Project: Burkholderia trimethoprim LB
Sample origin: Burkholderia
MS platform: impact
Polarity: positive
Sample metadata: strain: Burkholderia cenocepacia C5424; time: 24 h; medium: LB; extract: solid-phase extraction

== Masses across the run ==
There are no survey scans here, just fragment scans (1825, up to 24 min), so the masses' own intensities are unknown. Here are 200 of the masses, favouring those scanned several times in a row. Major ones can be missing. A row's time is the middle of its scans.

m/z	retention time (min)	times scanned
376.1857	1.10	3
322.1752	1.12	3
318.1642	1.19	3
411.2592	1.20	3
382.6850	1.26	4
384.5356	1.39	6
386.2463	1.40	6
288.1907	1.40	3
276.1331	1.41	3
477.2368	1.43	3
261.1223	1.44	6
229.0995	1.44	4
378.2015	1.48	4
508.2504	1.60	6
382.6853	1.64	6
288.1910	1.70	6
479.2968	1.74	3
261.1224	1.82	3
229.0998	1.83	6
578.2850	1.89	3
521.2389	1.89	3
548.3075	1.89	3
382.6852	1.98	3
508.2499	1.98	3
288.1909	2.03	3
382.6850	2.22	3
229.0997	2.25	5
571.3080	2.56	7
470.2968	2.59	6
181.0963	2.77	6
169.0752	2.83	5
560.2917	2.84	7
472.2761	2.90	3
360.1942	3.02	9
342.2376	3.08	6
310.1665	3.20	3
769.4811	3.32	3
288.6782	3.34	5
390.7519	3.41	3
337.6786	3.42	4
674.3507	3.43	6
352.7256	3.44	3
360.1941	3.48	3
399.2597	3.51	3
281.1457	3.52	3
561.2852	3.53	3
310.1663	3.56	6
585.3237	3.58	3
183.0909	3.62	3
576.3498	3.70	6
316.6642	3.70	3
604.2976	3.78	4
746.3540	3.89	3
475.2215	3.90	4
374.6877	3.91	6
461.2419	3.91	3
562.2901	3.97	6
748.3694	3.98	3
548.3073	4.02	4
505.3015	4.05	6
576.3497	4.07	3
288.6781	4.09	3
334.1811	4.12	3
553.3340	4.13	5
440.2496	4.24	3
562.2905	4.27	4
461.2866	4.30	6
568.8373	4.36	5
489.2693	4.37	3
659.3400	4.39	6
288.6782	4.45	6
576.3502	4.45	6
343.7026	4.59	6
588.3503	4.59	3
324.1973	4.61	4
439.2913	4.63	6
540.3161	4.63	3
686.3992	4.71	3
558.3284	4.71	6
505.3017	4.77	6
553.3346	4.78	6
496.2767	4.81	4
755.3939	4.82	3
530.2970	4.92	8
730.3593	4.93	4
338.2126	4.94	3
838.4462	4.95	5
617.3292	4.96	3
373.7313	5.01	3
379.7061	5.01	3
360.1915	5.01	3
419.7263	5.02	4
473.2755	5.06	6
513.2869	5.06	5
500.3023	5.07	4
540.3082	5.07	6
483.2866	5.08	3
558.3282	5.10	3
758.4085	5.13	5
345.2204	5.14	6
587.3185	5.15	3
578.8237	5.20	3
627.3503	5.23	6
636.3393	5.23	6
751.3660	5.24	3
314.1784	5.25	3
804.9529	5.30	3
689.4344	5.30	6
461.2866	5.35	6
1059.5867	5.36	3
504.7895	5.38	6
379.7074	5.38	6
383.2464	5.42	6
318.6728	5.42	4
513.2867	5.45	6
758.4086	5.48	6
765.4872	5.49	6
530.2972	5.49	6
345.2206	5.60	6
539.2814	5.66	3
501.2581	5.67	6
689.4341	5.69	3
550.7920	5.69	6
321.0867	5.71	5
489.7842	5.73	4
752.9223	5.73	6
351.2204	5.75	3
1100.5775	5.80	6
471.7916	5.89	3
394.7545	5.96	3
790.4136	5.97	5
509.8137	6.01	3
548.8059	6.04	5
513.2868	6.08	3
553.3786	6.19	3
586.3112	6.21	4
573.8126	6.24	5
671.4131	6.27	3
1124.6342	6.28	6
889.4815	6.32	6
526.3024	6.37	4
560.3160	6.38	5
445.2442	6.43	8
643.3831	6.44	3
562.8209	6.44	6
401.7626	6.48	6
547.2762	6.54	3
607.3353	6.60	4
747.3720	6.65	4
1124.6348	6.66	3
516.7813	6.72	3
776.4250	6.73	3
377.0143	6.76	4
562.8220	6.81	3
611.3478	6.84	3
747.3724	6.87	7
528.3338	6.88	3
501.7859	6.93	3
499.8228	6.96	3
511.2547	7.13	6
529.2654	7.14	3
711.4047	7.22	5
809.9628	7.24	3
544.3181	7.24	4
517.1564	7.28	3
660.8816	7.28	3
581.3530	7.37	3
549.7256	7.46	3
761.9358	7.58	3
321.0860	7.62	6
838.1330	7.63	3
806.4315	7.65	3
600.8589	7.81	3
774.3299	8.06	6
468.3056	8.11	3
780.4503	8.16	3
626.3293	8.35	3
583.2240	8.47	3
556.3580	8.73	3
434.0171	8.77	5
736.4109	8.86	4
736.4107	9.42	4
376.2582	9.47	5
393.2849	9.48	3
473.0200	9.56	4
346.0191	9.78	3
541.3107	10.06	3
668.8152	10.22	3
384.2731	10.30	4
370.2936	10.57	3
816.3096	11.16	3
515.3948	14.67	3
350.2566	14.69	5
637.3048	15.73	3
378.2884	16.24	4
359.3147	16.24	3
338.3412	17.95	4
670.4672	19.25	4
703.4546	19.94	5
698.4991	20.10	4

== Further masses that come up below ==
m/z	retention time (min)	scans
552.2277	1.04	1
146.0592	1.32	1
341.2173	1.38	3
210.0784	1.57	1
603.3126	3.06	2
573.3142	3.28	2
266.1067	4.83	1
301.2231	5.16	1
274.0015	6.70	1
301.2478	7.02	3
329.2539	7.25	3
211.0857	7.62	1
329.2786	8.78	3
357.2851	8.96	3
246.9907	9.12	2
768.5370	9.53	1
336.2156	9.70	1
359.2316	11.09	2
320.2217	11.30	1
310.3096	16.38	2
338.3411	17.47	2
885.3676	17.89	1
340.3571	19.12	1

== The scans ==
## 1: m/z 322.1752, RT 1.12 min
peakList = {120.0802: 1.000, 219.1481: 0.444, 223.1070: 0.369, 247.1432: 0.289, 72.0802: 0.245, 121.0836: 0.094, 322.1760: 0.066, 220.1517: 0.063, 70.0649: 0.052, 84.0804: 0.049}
Precursor loses C2H5NO2 to 247.1432. Assigned ions: 223.1070 C11H15N2O3+, 219.1481 C13H19N2O+, 120.0802 C8H10N+. [M+H]+ of C16H23N3O4; probably Val-Phe-Gly, CC(C)C(N)C(=O)NC(Cc1ccccc1)C(=O)NCC(=O)O or a near isomer. (p = 0.78) Class: Polypeptides.

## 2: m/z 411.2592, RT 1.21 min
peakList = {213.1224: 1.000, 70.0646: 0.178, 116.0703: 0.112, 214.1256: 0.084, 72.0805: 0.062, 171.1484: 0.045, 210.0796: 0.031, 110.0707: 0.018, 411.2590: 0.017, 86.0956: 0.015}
Fragment formulas: 213.1224 C10H17N2O3+, 116.0703 C5H10NO2+, 72.0805 C4H10N+, 70.0646 C4H8N+. [M+H]+ of C20H34N4O5; probably CC(C)C(N)C(=O)NC(C(=O)N1CCCC1C(=O)N1CCCC1C(=O)O)C(C)C or a near isomer. (p = 0.76) Class: Polypeptides.

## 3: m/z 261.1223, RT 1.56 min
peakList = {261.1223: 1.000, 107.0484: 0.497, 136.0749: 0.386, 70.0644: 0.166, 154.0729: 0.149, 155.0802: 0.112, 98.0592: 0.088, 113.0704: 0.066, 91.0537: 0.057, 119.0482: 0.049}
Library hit: cyclo(tyrosyl-prolyl); C14H16N2O3; [M+H]+; O=C1C(Cc2ccc(O)cc2)N=C(O)C2CCCN12. (Organic acids and derivatives > Carboxylic acids and derivatives)

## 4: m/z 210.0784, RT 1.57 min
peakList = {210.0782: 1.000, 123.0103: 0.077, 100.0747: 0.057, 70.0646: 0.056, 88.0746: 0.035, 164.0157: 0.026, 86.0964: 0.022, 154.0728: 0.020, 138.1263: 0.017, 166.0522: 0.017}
Peaks explained: 123.0103 C3H7O3S+, 100.0747 C5H10NO+, 70.0646 C4H8N+. Best structure, with high confidence: 3[N-Morpholino]propane sulfonic acid, O=S(=O)(O)CCCN1CCOCC1 (C7H15NO4S, [M+H]+). (p = 0.91). Class: Oxazinanes.
Chance of each structure for C7H15NO4S [M+H]+: 3[N-Morpholino]propane sulfonic acid, O=S(=O)(O)CCCN1CCOCC1: 0.91; something else: 0.09

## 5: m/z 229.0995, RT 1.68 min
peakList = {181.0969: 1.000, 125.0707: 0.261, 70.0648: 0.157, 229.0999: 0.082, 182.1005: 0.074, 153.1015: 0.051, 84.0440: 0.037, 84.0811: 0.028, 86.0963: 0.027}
Peaks explained: 181.0969 C9H13N2O2+, 153.1015 C8H13N2O+, 125.0707 C6H9N2O+, 70.0648 C4H8N+. Tentatively cyclo(methionylpropyl), CSCCC1NC(=O)C2CCCN2C1=O or a related isomer (C10H16N2O2S, [M+H]+). (p = 0.60)

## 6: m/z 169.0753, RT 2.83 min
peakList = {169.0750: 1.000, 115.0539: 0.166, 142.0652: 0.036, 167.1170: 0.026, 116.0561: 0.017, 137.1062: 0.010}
Assigned ions: 142.0652 C10H8N+, 115.0539 C9H7+. Tentatively Norharman, c1ccc2c(c1)[nH]c1cnccc12 (C11H8N2, [M+H]+). (p = 0.55). Class: Indoles and derivatives.
Chance of each structure for C11H8N2 [M+H]+: Norharman, c1ccc2c(c1)[nH]c1cnccc12: 0.55; 5-Carboline, c1ccc2c(c1)[nH]c1ccncc12: 0.04; something else: 0.41

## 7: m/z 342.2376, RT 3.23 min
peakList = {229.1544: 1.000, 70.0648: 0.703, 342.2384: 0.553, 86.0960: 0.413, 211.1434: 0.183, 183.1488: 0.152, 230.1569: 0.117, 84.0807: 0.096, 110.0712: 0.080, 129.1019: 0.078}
Neutral formula C17H31N3O4 ([M+H]+); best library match diprotin A, SMILES C1(C(=O)NC(C(=O)O)C(C)CC)CCCN1C(=O)C(N)C(C)CC. Stereochemistry is not determined. Compound class: Carboxylic acids and derivatives.

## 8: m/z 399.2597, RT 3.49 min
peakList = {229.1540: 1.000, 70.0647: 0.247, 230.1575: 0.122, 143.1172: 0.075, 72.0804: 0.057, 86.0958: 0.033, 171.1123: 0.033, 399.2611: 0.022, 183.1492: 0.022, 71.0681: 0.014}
Assigned product ions: 143.1172 C7H15N2O+, 72.0804 C4H10N+, 70.0647 C4H8N+. Tentatively CCC(C)C(NC(=O)C1CCCN1C(=O)C(NC(=O)C(C)N)C(C)C)C(=O)O or a related isomer (C19H34N4O5, [M+H]+). (p = 0.52).
Chance of each structure for C19H34N4O5 [M+H]+: CCC(C)C(NC(=O)C1CCCN1C(=O)C(NC(=O)C(C)N)C(C)C)C(=O)O: 0.36; CC(C)CC(NC(=O)C1CCCN1C(=O)C(NC(=O)C(C)N)C(C)C)C(=O)O (in silico): 0.03; something else: 0.61

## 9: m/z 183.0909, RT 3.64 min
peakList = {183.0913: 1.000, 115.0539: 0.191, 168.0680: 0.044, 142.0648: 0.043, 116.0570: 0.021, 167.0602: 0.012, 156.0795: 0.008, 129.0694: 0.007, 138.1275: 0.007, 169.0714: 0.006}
Fragments: 167.0602 C11H7N2+, 156.0795 C11H10N+, 142.0648 C10H8N+, 115.0539 C9H7+. Best structure, with high confidence: Harman, Cc1nccc2c1[nH]c1ccccc12 (C12H10N2, [M+H]+). (p = 0.93). Class: Harmala alkaloids.
Chance of each structure for C12H10N2 [M+H]+: Harman, Cc1nccc2c1[nH]c1ccccc12: 0.93; something else: 0.07

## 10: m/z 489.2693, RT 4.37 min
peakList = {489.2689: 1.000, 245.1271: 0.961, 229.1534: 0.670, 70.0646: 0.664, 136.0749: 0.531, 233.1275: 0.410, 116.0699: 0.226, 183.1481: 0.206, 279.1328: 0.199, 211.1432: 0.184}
Peaks explained: 245.1271 C14H17N2O2+, 233.1275 C13H17N2O2+, 136.0749 C8H10NO+, 70.0646 C4H8N+. Tentatively CC(C)CC(N)C(=O)N1CCCC1C(=O)NC(Cc1ccc(O)cc1)C(=O)N1CCCC1C(=O)O or a related isomer (C25H36N4O6, [M+H]+). (p = 0.52). Class: Polypeptides.
Chance of each structure for C25H36N4O6 [M+H]+: CC(C)CC(N)C(=O)N1CCCC1C(=O)NC(Cc1ccc(O)cc1)C(=O)N1CCCC1C(=O)O: 0.11; something else: 0.89

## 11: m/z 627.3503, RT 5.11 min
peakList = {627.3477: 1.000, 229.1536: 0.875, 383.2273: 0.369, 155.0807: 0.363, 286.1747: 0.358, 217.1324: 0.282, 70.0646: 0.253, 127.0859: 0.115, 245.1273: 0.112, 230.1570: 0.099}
Fragments: 286.1747 C13H24N3O4+, 217.1324 C13H17N2O+, 155.0807 C7H11N2O2+, 70.0646 C4H8N+. [M+H]+ of C32H46N6O7; probably Isoleucine, L-prolyl-phenylalanyl-prolylglycyl-prolyl-, CCC(C)C(NC(=O)C1CCCN1C(=O)CNC(=O)C1CCCN1C(=O)C(Cc1ccccc1)NC(=O)C1CCCN1)C(=O)O or a near isomer. (p = 0.71) Class: Polypeptides.

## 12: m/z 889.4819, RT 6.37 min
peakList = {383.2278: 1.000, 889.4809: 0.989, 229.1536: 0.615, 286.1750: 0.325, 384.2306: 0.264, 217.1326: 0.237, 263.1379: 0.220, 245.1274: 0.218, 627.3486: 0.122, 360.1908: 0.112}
Peaks explained: 263.1379 C14H19N2O3+, 245.1274 C14H17N2O2+, 217.1326 C13H17N2O+. Tentatively CCC(C)C(NC(=O)C1CCCN1C(=O)CNC(=O)C1CCCN1C(=O)C(Cc1ccccc1)NC(=O)C1CCCN1C(=O)C(Cc1ccc(O)cc1)NC(=O)C(N)C(C)C)C(=O)O or a related isomer (C46H64N8O10, [M+H]+). (p = 0.51). Class: Carboxylic acids and derivatives.
Chance of each structure for C46H64N8O10 [M+H]+: CCC(C)C(NC(=O)C1CCCN1C(=O)CNC(=O)C1CCCN1C(=O)C(Cc1ccccc1)NC(=O)C1CCCN1C(=O)C(Cc1ccc(O)cc1)NC(=O)C(N)C(C)C)C(=O)O: 0.38; something else: 0.62

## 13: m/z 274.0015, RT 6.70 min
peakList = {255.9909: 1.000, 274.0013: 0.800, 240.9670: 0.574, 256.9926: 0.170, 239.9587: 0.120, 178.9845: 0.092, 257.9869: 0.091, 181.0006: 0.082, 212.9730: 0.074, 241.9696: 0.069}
Losses: H2O (water) to 255.9909. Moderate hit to 7-hydroxy-5,8-bis(methylsulanyl)-4H-1,4-benzothiazin-3-one, CSc1cc(O)c(SC)c2c1NC(=O)CS2; C10H11NO2S3 as [M+H]+. The formula is firmer than the structure. (Benzothiazines)

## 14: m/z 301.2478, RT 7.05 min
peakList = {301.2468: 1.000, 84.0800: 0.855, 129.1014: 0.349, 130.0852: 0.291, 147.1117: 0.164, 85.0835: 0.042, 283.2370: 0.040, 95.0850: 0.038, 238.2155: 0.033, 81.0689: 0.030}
Peaks explained: 283.2370 C16H31N2O2+, 147.1117 C6H15N2O2+, 130.0852 C6H12NO2+, 129.1014 C6H13N2O+, 95.0850 C7H11+, 84.0800 C5H10N+. Tentatively Lys-C10:0, CCCCCCCCCC(=O)NC(CCCCN)C(=O)O (C16H32N2O3, [M+H]+). (p = 0.66). Class: Carboxylic acids and derivatives.
Chance of each structure for C16H32N2O3 [M+H]+: Lys-C10:0, CCCCCCCCCC(=O)NC(CCCCN)C(=O)O: 0.66; something else: 0.34

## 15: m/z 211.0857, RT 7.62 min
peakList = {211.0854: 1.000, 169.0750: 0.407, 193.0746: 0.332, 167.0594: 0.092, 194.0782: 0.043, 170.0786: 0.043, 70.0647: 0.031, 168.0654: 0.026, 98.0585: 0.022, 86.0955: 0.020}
Peaks explained: 193.0746 C13H9N2+, 169.0750 C11H9N2+, 167.0594 C11H7N2+. Best structure, with high confidence: 1-acetyl beta carboline, CC(=O)c1nccc2c1[nH]c1ccccc12 (C13H10N2O, [M+H]+). (p = 0.94). Class: Harmala alkaloids.
Chance of each structure for C13H10N2O [M+H]+: 1-acetyl beta carboline, CC(=O)c1nccc2c1[nH]c1ccccc12: 0.94; something else: 0.06

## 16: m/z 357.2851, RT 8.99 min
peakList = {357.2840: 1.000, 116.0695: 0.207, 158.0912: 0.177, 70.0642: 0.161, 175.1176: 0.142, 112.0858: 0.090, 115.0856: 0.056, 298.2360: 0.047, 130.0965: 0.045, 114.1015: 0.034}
Fragment formulas: 175.1176 C6H15N4O2+, 158.0912 C6H12N3O2+, 116.0695 C5H10NO2+, 70.0642 C4H8N+. Level 2: Arg-C12:0 | C18H36N4O3 | [M+H]+ | CCCCCCCCCCCC(=O)NC(CCCN=C(N)N)C(=O)O Chain isomers are possible. Compound class: Organic acids and derivatives / Carboxylic acids and derivatives.

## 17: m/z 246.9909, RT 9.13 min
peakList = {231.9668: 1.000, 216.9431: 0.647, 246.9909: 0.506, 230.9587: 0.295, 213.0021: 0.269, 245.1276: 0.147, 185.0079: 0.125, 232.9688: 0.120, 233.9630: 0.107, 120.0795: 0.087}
Neutral losses: H2S (hydrogen sulfide) to 213.0021. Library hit: CSC1=CC(=O)C(SC)=C(SC)C1=O; C9H10O2S3; [M+H]+. Class: Organic oxygen compounds > Organooxygen compounds.

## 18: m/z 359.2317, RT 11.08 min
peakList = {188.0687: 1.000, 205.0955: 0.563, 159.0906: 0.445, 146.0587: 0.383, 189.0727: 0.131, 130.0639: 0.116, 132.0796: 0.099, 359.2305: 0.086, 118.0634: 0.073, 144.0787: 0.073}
Marker ions: 159.0906 tryptophan immonium. Putatively C10:0 N-Acyl Tryptophan (C21H30N2O3, [M+H]+): CCCCCCCCCC(=O)NC(Cc1c[nH]c2ccccc12)C(=O)O Regioisomers cannot be ruled out by MS2.

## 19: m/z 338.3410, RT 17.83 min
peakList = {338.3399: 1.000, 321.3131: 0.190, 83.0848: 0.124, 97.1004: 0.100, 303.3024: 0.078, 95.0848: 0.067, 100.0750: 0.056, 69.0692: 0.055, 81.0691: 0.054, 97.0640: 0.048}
Fragments: 321.3131 C22H41O+, 303.3024 C22H39+, 97.1004 C7H13+, 83.0848 C6H11+. C22H43NO, seen as [M+H]+: FA 22:1 amide. Compound class: fatty acid amide.

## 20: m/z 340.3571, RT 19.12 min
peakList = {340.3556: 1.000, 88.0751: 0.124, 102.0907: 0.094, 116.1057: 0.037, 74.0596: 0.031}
Assigned ions: 116.1057 C6H14NO+, 102.0907 C5H12NO+, 88.0751 C4H10NO+, 74.0596 C3H8NO+. Tentatively Docosanamide, CCCCCCCCCCCCCCCCCCCCCC(N)=O or a related isomer (C22H45NO, [M+H]+). (p = 0.69) Class: Fatty Acyls.

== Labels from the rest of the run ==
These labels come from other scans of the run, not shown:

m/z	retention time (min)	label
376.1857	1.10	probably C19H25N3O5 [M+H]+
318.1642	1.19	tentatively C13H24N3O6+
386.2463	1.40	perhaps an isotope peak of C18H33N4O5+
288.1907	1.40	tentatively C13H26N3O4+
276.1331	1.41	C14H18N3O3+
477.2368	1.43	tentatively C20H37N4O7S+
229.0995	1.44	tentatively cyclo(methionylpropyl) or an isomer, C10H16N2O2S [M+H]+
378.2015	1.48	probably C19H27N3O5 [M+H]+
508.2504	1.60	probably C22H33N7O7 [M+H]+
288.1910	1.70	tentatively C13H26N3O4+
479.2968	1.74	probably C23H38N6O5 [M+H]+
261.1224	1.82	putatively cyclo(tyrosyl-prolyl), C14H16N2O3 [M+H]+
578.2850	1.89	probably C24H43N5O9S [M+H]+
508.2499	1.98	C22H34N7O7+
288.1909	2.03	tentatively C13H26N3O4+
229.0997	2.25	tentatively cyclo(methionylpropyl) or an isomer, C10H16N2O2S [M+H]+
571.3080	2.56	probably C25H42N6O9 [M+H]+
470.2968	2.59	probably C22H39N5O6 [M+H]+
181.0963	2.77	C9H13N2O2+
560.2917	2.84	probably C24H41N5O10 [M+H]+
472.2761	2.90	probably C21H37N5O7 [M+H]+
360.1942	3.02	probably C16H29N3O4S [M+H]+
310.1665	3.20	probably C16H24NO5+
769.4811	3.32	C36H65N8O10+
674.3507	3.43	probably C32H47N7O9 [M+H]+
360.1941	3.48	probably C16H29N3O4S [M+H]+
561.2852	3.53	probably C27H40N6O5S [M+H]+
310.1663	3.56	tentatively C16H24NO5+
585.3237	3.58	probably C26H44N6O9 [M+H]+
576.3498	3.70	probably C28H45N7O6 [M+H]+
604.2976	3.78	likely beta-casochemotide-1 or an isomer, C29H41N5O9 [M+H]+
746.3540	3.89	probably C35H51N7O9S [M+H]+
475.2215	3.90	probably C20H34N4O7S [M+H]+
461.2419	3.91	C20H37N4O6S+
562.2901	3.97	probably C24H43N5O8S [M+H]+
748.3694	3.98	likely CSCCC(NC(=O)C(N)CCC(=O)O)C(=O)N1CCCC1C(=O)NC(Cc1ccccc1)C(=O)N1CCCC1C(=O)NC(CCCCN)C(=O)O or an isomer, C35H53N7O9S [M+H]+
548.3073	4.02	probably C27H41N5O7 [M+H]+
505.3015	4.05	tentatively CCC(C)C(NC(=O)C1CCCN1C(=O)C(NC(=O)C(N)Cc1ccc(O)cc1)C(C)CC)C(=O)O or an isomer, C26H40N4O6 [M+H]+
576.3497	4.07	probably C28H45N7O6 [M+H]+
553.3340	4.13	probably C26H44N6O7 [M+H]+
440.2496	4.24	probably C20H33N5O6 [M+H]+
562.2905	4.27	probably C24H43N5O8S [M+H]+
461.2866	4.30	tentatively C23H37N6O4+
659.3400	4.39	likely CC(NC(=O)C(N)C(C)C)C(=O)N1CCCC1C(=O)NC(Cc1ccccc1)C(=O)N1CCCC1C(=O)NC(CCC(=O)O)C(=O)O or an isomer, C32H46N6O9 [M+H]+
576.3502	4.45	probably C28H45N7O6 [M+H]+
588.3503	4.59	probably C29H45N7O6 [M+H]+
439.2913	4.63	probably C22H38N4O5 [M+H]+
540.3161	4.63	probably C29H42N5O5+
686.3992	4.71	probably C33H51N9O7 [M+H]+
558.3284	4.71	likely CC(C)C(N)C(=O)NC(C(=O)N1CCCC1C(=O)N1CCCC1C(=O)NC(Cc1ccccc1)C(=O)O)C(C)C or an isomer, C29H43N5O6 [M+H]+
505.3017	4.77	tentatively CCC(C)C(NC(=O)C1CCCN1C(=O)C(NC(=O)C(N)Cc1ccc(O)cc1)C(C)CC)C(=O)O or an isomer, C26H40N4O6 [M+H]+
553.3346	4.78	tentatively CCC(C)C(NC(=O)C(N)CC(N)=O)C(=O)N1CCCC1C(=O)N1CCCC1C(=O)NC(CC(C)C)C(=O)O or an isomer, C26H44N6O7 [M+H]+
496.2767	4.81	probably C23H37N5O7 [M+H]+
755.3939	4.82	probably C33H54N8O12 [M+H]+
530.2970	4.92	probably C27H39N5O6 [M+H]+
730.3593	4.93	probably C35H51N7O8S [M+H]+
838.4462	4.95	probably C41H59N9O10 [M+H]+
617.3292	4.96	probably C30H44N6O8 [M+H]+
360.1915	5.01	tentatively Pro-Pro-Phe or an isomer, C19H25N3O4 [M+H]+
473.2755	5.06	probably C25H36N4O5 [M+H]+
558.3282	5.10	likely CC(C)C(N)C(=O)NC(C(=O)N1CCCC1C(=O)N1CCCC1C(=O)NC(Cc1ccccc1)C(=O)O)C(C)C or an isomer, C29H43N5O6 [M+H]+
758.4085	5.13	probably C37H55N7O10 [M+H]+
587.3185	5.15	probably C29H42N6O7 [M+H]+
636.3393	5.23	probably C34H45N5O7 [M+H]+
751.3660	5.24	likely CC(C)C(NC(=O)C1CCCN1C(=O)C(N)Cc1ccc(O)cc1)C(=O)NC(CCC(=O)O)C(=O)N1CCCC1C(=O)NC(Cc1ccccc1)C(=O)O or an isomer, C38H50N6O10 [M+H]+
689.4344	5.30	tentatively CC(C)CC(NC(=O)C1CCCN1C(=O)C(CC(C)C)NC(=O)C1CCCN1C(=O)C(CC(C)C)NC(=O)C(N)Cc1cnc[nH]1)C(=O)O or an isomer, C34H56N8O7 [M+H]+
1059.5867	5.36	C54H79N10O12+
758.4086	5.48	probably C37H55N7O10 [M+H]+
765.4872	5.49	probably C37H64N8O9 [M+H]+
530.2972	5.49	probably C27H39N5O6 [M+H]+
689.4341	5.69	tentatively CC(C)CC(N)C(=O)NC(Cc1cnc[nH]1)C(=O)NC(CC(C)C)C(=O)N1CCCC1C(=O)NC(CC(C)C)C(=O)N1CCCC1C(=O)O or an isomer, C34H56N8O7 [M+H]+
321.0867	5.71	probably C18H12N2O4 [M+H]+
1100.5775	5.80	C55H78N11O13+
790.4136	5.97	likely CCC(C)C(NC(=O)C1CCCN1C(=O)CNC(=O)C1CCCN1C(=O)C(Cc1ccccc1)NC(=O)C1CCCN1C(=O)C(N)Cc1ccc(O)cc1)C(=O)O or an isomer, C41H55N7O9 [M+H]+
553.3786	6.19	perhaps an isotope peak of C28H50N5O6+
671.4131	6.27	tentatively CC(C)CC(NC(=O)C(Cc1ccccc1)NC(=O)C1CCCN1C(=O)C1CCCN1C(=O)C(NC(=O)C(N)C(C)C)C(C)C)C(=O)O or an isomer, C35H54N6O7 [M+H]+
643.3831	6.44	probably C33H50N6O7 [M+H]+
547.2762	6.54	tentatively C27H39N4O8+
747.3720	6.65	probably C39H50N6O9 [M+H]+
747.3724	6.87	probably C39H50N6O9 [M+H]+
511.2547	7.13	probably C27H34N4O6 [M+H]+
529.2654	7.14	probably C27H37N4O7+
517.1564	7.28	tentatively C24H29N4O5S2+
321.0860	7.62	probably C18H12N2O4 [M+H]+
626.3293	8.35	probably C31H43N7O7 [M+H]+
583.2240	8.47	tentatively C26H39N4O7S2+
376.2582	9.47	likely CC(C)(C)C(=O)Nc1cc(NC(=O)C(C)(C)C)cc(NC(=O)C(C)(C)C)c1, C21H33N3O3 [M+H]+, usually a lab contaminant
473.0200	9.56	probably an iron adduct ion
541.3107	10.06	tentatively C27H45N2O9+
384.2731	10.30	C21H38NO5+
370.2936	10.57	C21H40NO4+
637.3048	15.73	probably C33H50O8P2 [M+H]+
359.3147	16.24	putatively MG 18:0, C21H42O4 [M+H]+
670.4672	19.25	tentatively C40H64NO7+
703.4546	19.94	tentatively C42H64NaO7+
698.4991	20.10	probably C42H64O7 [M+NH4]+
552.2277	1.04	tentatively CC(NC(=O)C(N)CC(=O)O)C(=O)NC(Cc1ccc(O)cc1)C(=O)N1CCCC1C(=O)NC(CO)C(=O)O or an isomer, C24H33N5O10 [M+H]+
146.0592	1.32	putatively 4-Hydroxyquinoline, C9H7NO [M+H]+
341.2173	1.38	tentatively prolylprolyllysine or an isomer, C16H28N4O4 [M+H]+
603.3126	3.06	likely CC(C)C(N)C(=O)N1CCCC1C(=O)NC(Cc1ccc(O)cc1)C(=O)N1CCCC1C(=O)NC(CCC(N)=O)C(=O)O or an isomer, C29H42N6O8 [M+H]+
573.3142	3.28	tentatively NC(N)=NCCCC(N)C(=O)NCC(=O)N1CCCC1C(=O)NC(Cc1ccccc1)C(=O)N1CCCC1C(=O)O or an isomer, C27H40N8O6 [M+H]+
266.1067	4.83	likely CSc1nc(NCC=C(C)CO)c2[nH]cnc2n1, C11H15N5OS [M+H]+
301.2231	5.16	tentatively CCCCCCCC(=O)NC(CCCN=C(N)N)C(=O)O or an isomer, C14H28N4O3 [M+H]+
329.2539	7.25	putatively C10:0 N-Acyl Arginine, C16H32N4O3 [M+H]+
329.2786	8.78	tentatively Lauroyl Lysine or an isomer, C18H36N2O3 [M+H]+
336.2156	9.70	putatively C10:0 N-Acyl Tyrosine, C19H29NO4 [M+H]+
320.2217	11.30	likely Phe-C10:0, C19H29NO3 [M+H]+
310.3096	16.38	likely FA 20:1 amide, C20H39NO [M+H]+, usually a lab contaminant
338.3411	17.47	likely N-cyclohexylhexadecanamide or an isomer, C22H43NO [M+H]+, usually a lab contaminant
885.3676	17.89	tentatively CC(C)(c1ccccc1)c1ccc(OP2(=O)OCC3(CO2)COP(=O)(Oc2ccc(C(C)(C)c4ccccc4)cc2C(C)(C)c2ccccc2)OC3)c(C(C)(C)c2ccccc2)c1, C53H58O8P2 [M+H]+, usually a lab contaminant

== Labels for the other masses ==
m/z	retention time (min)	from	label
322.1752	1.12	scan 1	likely Val-Phe-Gly or an isomer, C16H23N3O4 [M+H]+
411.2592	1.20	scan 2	likely CC(C)C(N)C(=O)NC(C(=O)N1CCCC1C(=O)N1CCCC1C(=O)O)C(C)C or an isomer, C20H34N4O5 [M+H]+
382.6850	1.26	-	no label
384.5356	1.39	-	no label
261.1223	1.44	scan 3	putatively cyclo(tyrosyl-prolyl), C14H16N2O3 [M+H]+
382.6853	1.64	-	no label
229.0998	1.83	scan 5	tentatively cyclo(methionylpropyl) or an isomer, C10H16N2O2S [M+H]+
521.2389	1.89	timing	probably [2M+H]+ of the molecule that gives 261.1224 (putatively cyclo(tyrosyl-prolyl))
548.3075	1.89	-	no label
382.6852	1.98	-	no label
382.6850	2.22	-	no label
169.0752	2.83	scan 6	tentatively Norharman, C11H8N2 [M+H]+
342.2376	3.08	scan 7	putatively diprotin A or an isomer, C17H31N3O4 [M+H]+
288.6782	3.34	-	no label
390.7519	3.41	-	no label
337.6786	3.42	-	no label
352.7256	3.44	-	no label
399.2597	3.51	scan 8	tentatively CCC(C)C(NC(=O)C1CCCN1C(=O)C(NC(=O)C(C)N)C(C)C)C(=O)O or an isomer, C19H34N4O5 [M+H]+
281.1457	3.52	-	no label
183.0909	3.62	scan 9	Harman, C12H10N2 [M+H]+
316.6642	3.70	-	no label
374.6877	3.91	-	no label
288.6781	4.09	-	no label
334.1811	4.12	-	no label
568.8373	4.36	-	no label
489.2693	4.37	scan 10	tentatively CC(C)CC(N)C(=O)N1CCCC1C(=O)NC(Cc1ccc(O)cc1)C(=O)N1CCCC1C(=O)O or an isomer, C25H36N4O6 [M+H]+
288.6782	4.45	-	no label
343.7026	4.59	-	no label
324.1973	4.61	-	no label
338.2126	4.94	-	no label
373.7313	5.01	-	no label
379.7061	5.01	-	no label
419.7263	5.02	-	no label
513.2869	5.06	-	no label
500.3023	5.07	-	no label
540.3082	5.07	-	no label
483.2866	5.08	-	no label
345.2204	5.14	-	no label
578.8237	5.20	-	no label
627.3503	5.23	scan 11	likely Isoleucine, L-prolyl-phenylalanyl-prolylglycyl-prolyl- or an isomer, C32H46N6O7 [M+H]+
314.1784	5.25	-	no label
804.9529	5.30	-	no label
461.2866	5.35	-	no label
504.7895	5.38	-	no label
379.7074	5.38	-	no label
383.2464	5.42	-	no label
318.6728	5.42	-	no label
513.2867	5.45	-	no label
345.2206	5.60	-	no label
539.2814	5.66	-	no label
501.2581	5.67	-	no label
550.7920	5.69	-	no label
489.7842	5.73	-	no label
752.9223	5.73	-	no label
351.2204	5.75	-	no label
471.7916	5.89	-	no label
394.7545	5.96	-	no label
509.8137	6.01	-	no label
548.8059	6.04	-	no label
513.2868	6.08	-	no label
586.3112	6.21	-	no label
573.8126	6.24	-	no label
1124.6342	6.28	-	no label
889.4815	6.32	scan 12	tentatively CCC(C)C(NC(=O)C1CCCN1C(=O)CNC(=O)C1CCCN1C(=O)C(Cc1ccccc1)NC(=O)C1CCCN1C(=O)C(Cc1ccc(O)cc1)NC(=O)C(N)C(C)C)C(=O)O or an isomer, C46H64N8O10 [M+H]+
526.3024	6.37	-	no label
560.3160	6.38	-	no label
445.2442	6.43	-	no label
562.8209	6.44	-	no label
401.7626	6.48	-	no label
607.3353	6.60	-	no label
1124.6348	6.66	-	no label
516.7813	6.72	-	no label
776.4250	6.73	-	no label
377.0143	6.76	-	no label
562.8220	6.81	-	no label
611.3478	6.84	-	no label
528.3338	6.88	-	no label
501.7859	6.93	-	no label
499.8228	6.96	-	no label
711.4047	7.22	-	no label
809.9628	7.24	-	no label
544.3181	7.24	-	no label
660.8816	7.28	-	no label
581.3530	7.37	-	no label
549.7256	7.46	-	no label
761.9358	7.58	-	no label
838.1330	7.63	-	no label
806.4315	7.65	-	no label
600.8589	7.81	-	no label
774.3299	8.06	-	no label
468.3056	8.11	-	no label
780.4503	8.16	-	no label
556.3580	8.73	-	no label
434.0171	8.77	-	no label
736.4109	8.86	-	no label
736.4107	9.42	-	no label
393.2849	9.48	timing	probably [M+NH4]+ of the molecule that gives 376.2582 (C21H33N3O3), usually a lab contaminant
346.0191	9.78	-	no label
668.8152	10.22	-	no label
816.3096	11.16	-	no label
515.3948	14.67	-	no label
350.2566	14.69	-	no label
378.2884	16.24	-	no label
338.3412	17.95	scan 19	putatively FA 22:1 amide, C22H43NO [M+H]+, usually a lab contaminant
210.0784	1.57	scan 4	3[N-Morpholino]propane sulfonic acid, C7H15NO4S [M+H]+, usually a lab contaminant
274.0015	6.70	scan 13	tentatively 7-hydroxy-5,8-bis(methylsulanyl)-4H-1,4-benzothiazin-3-one or an isomer, C10H11NO2S3 [M+H]+
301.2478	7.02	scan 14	tentatively Lys-C10:0, C16H32N2O3 [M+H]+
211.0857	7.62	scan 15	1-acetyl beta carboline, C13H10N2O [M+H]+
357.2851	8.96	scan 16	putatively Arg-C12:0 or an isomer, C18H36N4O3 [M+H]+
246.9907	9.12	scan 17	putatively CSC1=CC(=O)C(SC)=C(SC)C1=O, C9H10O2S3 [M+H]+
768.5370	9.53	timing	probably [2M+NH4]+ of the molecule that gives 376.2582 (C21H33N3O3), usually a lab contaminant
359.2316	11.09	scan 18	putatively C10:0 N-Acyl Tryptophan, C21H30N2O3 [M+H]+
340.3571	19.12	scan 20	tentatively Docosanamide or an isomer, C22H45NO [M+H]+, usually a lab contaminant

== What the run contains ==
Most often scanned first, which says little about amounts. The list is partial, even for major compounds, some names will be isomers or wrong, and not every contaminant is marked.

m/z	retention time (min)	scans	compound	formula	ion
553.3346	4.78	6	tentatively CCC(C)C(NC(=O)C(N)CC(N)=O)C(=O)N1CCCC1C(=O)N1CCCC1C(=O)NC(CC(C)C)C(=O)O or an isomer	C26H44N6O7	[M+H]+
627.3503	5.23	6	likely Isoleucine, L-prolyl-phenylalanyl-prolylglycyl-prolyl- or an isomer	C32H46N6O7	[M+H]+
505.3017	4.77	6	tentatively CCC(C)C(NC(=O)C1CCCN1C(=O)C(NC(=O)C(N)Cc1ccc(O)cc1)C(C)CC)C(=O)O or an isomer	C26H40N4O6	[M+H]+
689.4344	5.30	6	tentatively CC(C)CC(NC(=O)C1CCCN1C(=O)C(CC(C)C)NC(=O)C1CCCN1C(=O)C(CC(C)C)NC(=O)C(N)Cc1cnc[nH]1)C(=O)O or an isomer	C34H56N8O7	[M+H]+
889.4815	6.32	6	tentatively CCC(C)C(NC(=O)C1CCCN1C(=O)CNC(=O)C1CCCN1C(=O)C(Cc1ccccc1)NC(=O)C1CCCN1C(=O)C(Cc1ccc(O)cc1)NC(=O)C(N)C(C)C)C(=O)O or an isomer	C46H64N8O10	[M+H]+
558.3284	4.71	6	likely CC(C)C(N)C(=O)NC(C(=O)N1CCCC1C(=O)N1CCCC1C(=O)NC(Cc1ccccc1)C(=O)O)C(C)C or an isomer	C29H43N5O6	[M+H]+
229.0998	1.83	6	tentatively cyclo(methionylpropyl) or an isomer	C10H16N2O2S	[M+H]+
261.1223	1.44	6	putatively cyclo(tyrosyl-prolyl)	C14H16N2O3	[M+H]+
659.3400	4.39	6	likely CC(NC(=O)C(N)C(C)C)C(=O)N1CCCC1C(=O)NC(Cc1ccccc1)C(=O)N1CCCC1C(=O)NC(CCC(=O)O)C(=O)O or an isomer	C32H46N6O9	[M+H]+
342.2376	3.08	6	putatively diprotin A or an isomer	C17H31N3O4	[M+H]+
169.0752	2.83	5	tentatively Norharman	C11H8N2	[M+H]+
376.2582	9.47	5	likely CC(C)(C)C(=O)Nc1cc(NC(=O)C(C)(C)C)cc(NC(=O)C(C)(C)C)c1, usually a lab contaminant	C21H33N3O3	[M+H]+
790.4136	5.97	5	likely CCC(C)C(NC(=O)C1CCCN1C(=O)CNC(=O)C1CCCN1C(=O)C(Cc1ccccc1)NC(=O)C1CCCN1C(=O)C(N)Cc1ccc(O)cc1)C(=O)O or an isomer	C41H55N7O9	[M+H]+
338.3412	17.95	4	putatively FA 22:1 amide, usually a lab contaminant	C22H43NO	[M+H]+
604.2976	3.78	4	likely beta-casochemotide-1 or an isomer	C29H41N5O9	[M+H]+
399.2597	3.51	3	tentatively CCC(C)C(NC(=O)C1CCCN1C(=O)C(NC(=O)C(C)N)C(C)C)C(=O)O or an isomer	C19H34N4O5	[M+H]+
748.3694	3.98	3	likely CSCCC(NC(=O)C(N)CCC(=O)O)C(=O)N1CCCC1C(=O)NC(Cc1ccccc1)C(=O)N1CCCC1C(=O)NC(CCCCN)C(=O)O or an isomer	C35H53N7O9S	[M+H]+
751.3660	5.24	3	likely CC(C)C(NC(=O)C1CCCN1C(=O)C(N)Cc1ccc(O)cc1)C(=O)NC(CCC(=O)O)C(=O)N1CCCC1C(=O)NC(Cc1ccccc1)C(=O)O or an isomer	C38H50N6O10	[M+H]+
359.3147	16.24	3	putatively MG 18:0	C21H42O4	[M+H]+
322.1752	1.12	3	likely Val-Phe-Gly or an isomer	C16H23N3O4	[M+H]+
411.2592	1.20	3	likely CC(C)C(N)C(=O)NC(C(=O)N1CCCC1C(=O)N1CCCC1C(=O)O)C(C)C or an isomer	C20H34N4O5	[M+H]+
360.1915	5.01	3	tentatively Pro-Pro-Phe or an isomer	C19H25N3O4	[M+H]+
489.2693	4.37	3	tentatively CC(C)CC(N)C(=O)N1CCCC1C(=O)NC(Cc1ccc(O)cc1)C(=O)N1CCCC1C(=O)O or an isomer	C25H36N4O6	[M+H]+
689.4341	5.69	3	tentatively CC(C)CC(N)C(=O)NC(Cc1cnc[nH]1)C(=O)NC(CC(C)C)C(=O)N1CCCC1C(=O)NC(CC(C)C)C(=O)N1CCCC1C(=O)O or an isomer	C34H56N8O7	[M+H]+
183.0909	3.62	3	Harman	C12H10N2	[M+H]+
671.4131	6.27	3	tentatively CC(C)CC(NC(=O)C(Cc1ccccc1)NC(=O)C1CCCN1C(=O)C1CCCN1C(=O)C(NC(=O)C(N)C(C)C)C(C)C)C(=O)O or an isomer	C35H54N6O7	[M+H]+
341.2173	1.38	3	tentatively prolylprolyllysine or an isomer	C16H28N4O4	[M+H]+
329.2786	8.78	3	tentatively Lauroyl Lysine or an isomer	C18H36N2O3	[M+H]+
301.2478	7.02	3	tentatively Lys-C10:0	C16H32N2O3	[M+H]+
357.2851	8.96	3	putatively Arg-C12:0 or an isomer	C18H36N4O3	[M+H]+
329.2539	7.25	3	putatively C10:0 N-Acyl Arginine	C16H32N4O3	[M+H]+
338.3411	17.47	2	likely N-cyclohexylhexadecanamide or an isomer, usually a lab contaminant	C22H43NO	[M+H]+
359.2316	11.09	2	putatively C10:0 N-Acyl Tryptophan	C21H30N2O3	[M+H]+
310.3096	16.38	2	likely FA 20:1 amide, usually a lab contaminant	C20H39NO	[M+H]+
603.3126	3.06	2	likely CC(C)C(N)C(=O)N1CCCC1C(=O)NC(Cc1ccc(O)cc1)C(=O)N1CCCC1C(=O)NC(CCC(N)=O)C(=O)O or an isomer	C29H42N6O8	[M+H]+
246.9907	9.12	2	putatively CSC1=CC(=O)C(SC)=C(SC)C1=O	C9H10O2S3	[M+H]+
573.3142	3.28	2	tentatively NC(N)=NCCCC(N)C(=O)NCC(=O)N1CCCC1C(=O)NC(Cc1ccccc1)C(=O)N1CCCC1C(=O)O or an isomer	C27H40N8O6	[M+H]+
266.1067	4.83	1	likely CSc1nc(NCC=C(C)CO)c2[nH]cnc2n1	C11H15N5OS	[M+H]+
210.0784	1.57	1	3[N-Morpholino]propane sulfonic acid, usually a lab contaminant	C7H15NO4S	[M+H]+
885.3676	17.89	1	tentatively CC(C)(c1ccccc1)c1ccc(OP2(=O)OCC3(CO2)COP(=O)(Oc2ccc(C(C)(C)c4ccccc4)cc2C(C)(C)c2ccccc2)OC3)c(C(C)(C)c2ccccc2)c1, usually a lab contaminant	C53H58O8P2	[M+H]+
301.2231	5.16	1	tentatively CCCCCCCC(=O)NC(CCCN=C(N)N)C(=O)O or an isomer	C14H28N4O3	[M+H]+
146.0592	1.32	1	putatively 4-Hydroxyquinoline	C9H7NO	[M+H]+
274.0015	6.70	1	tentatively 7-hydroxy-5,8-bis(methylsulanyl)-4H-1,4-benzothiazin-3-one or an isomer	C10H11NO2S3	[M+H]+
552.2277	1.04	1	tentatively CC(NC(=O)C(N)CC(=O)O)C(=O)NC(Cc1ccc(O)cc1)C(=O)N1CCCC1C(=O)NC(CO)C(=O)O or an isomer	C24H33N5O10	[M+H]+
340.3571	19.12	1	tentatively Docosanamide or an isomer, usually a lab contaminant	C22H45NO	[M+H]+
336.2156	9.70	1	putatively C10:0 N-Acyl Tyrosine	C19H29NO4	[M+H]+
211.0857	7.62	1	1-acetyl beta carboline	C13H10N2O	[M+H]+
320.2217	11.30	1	likely Phe-C10:0	C19H29NO3	[M+H]+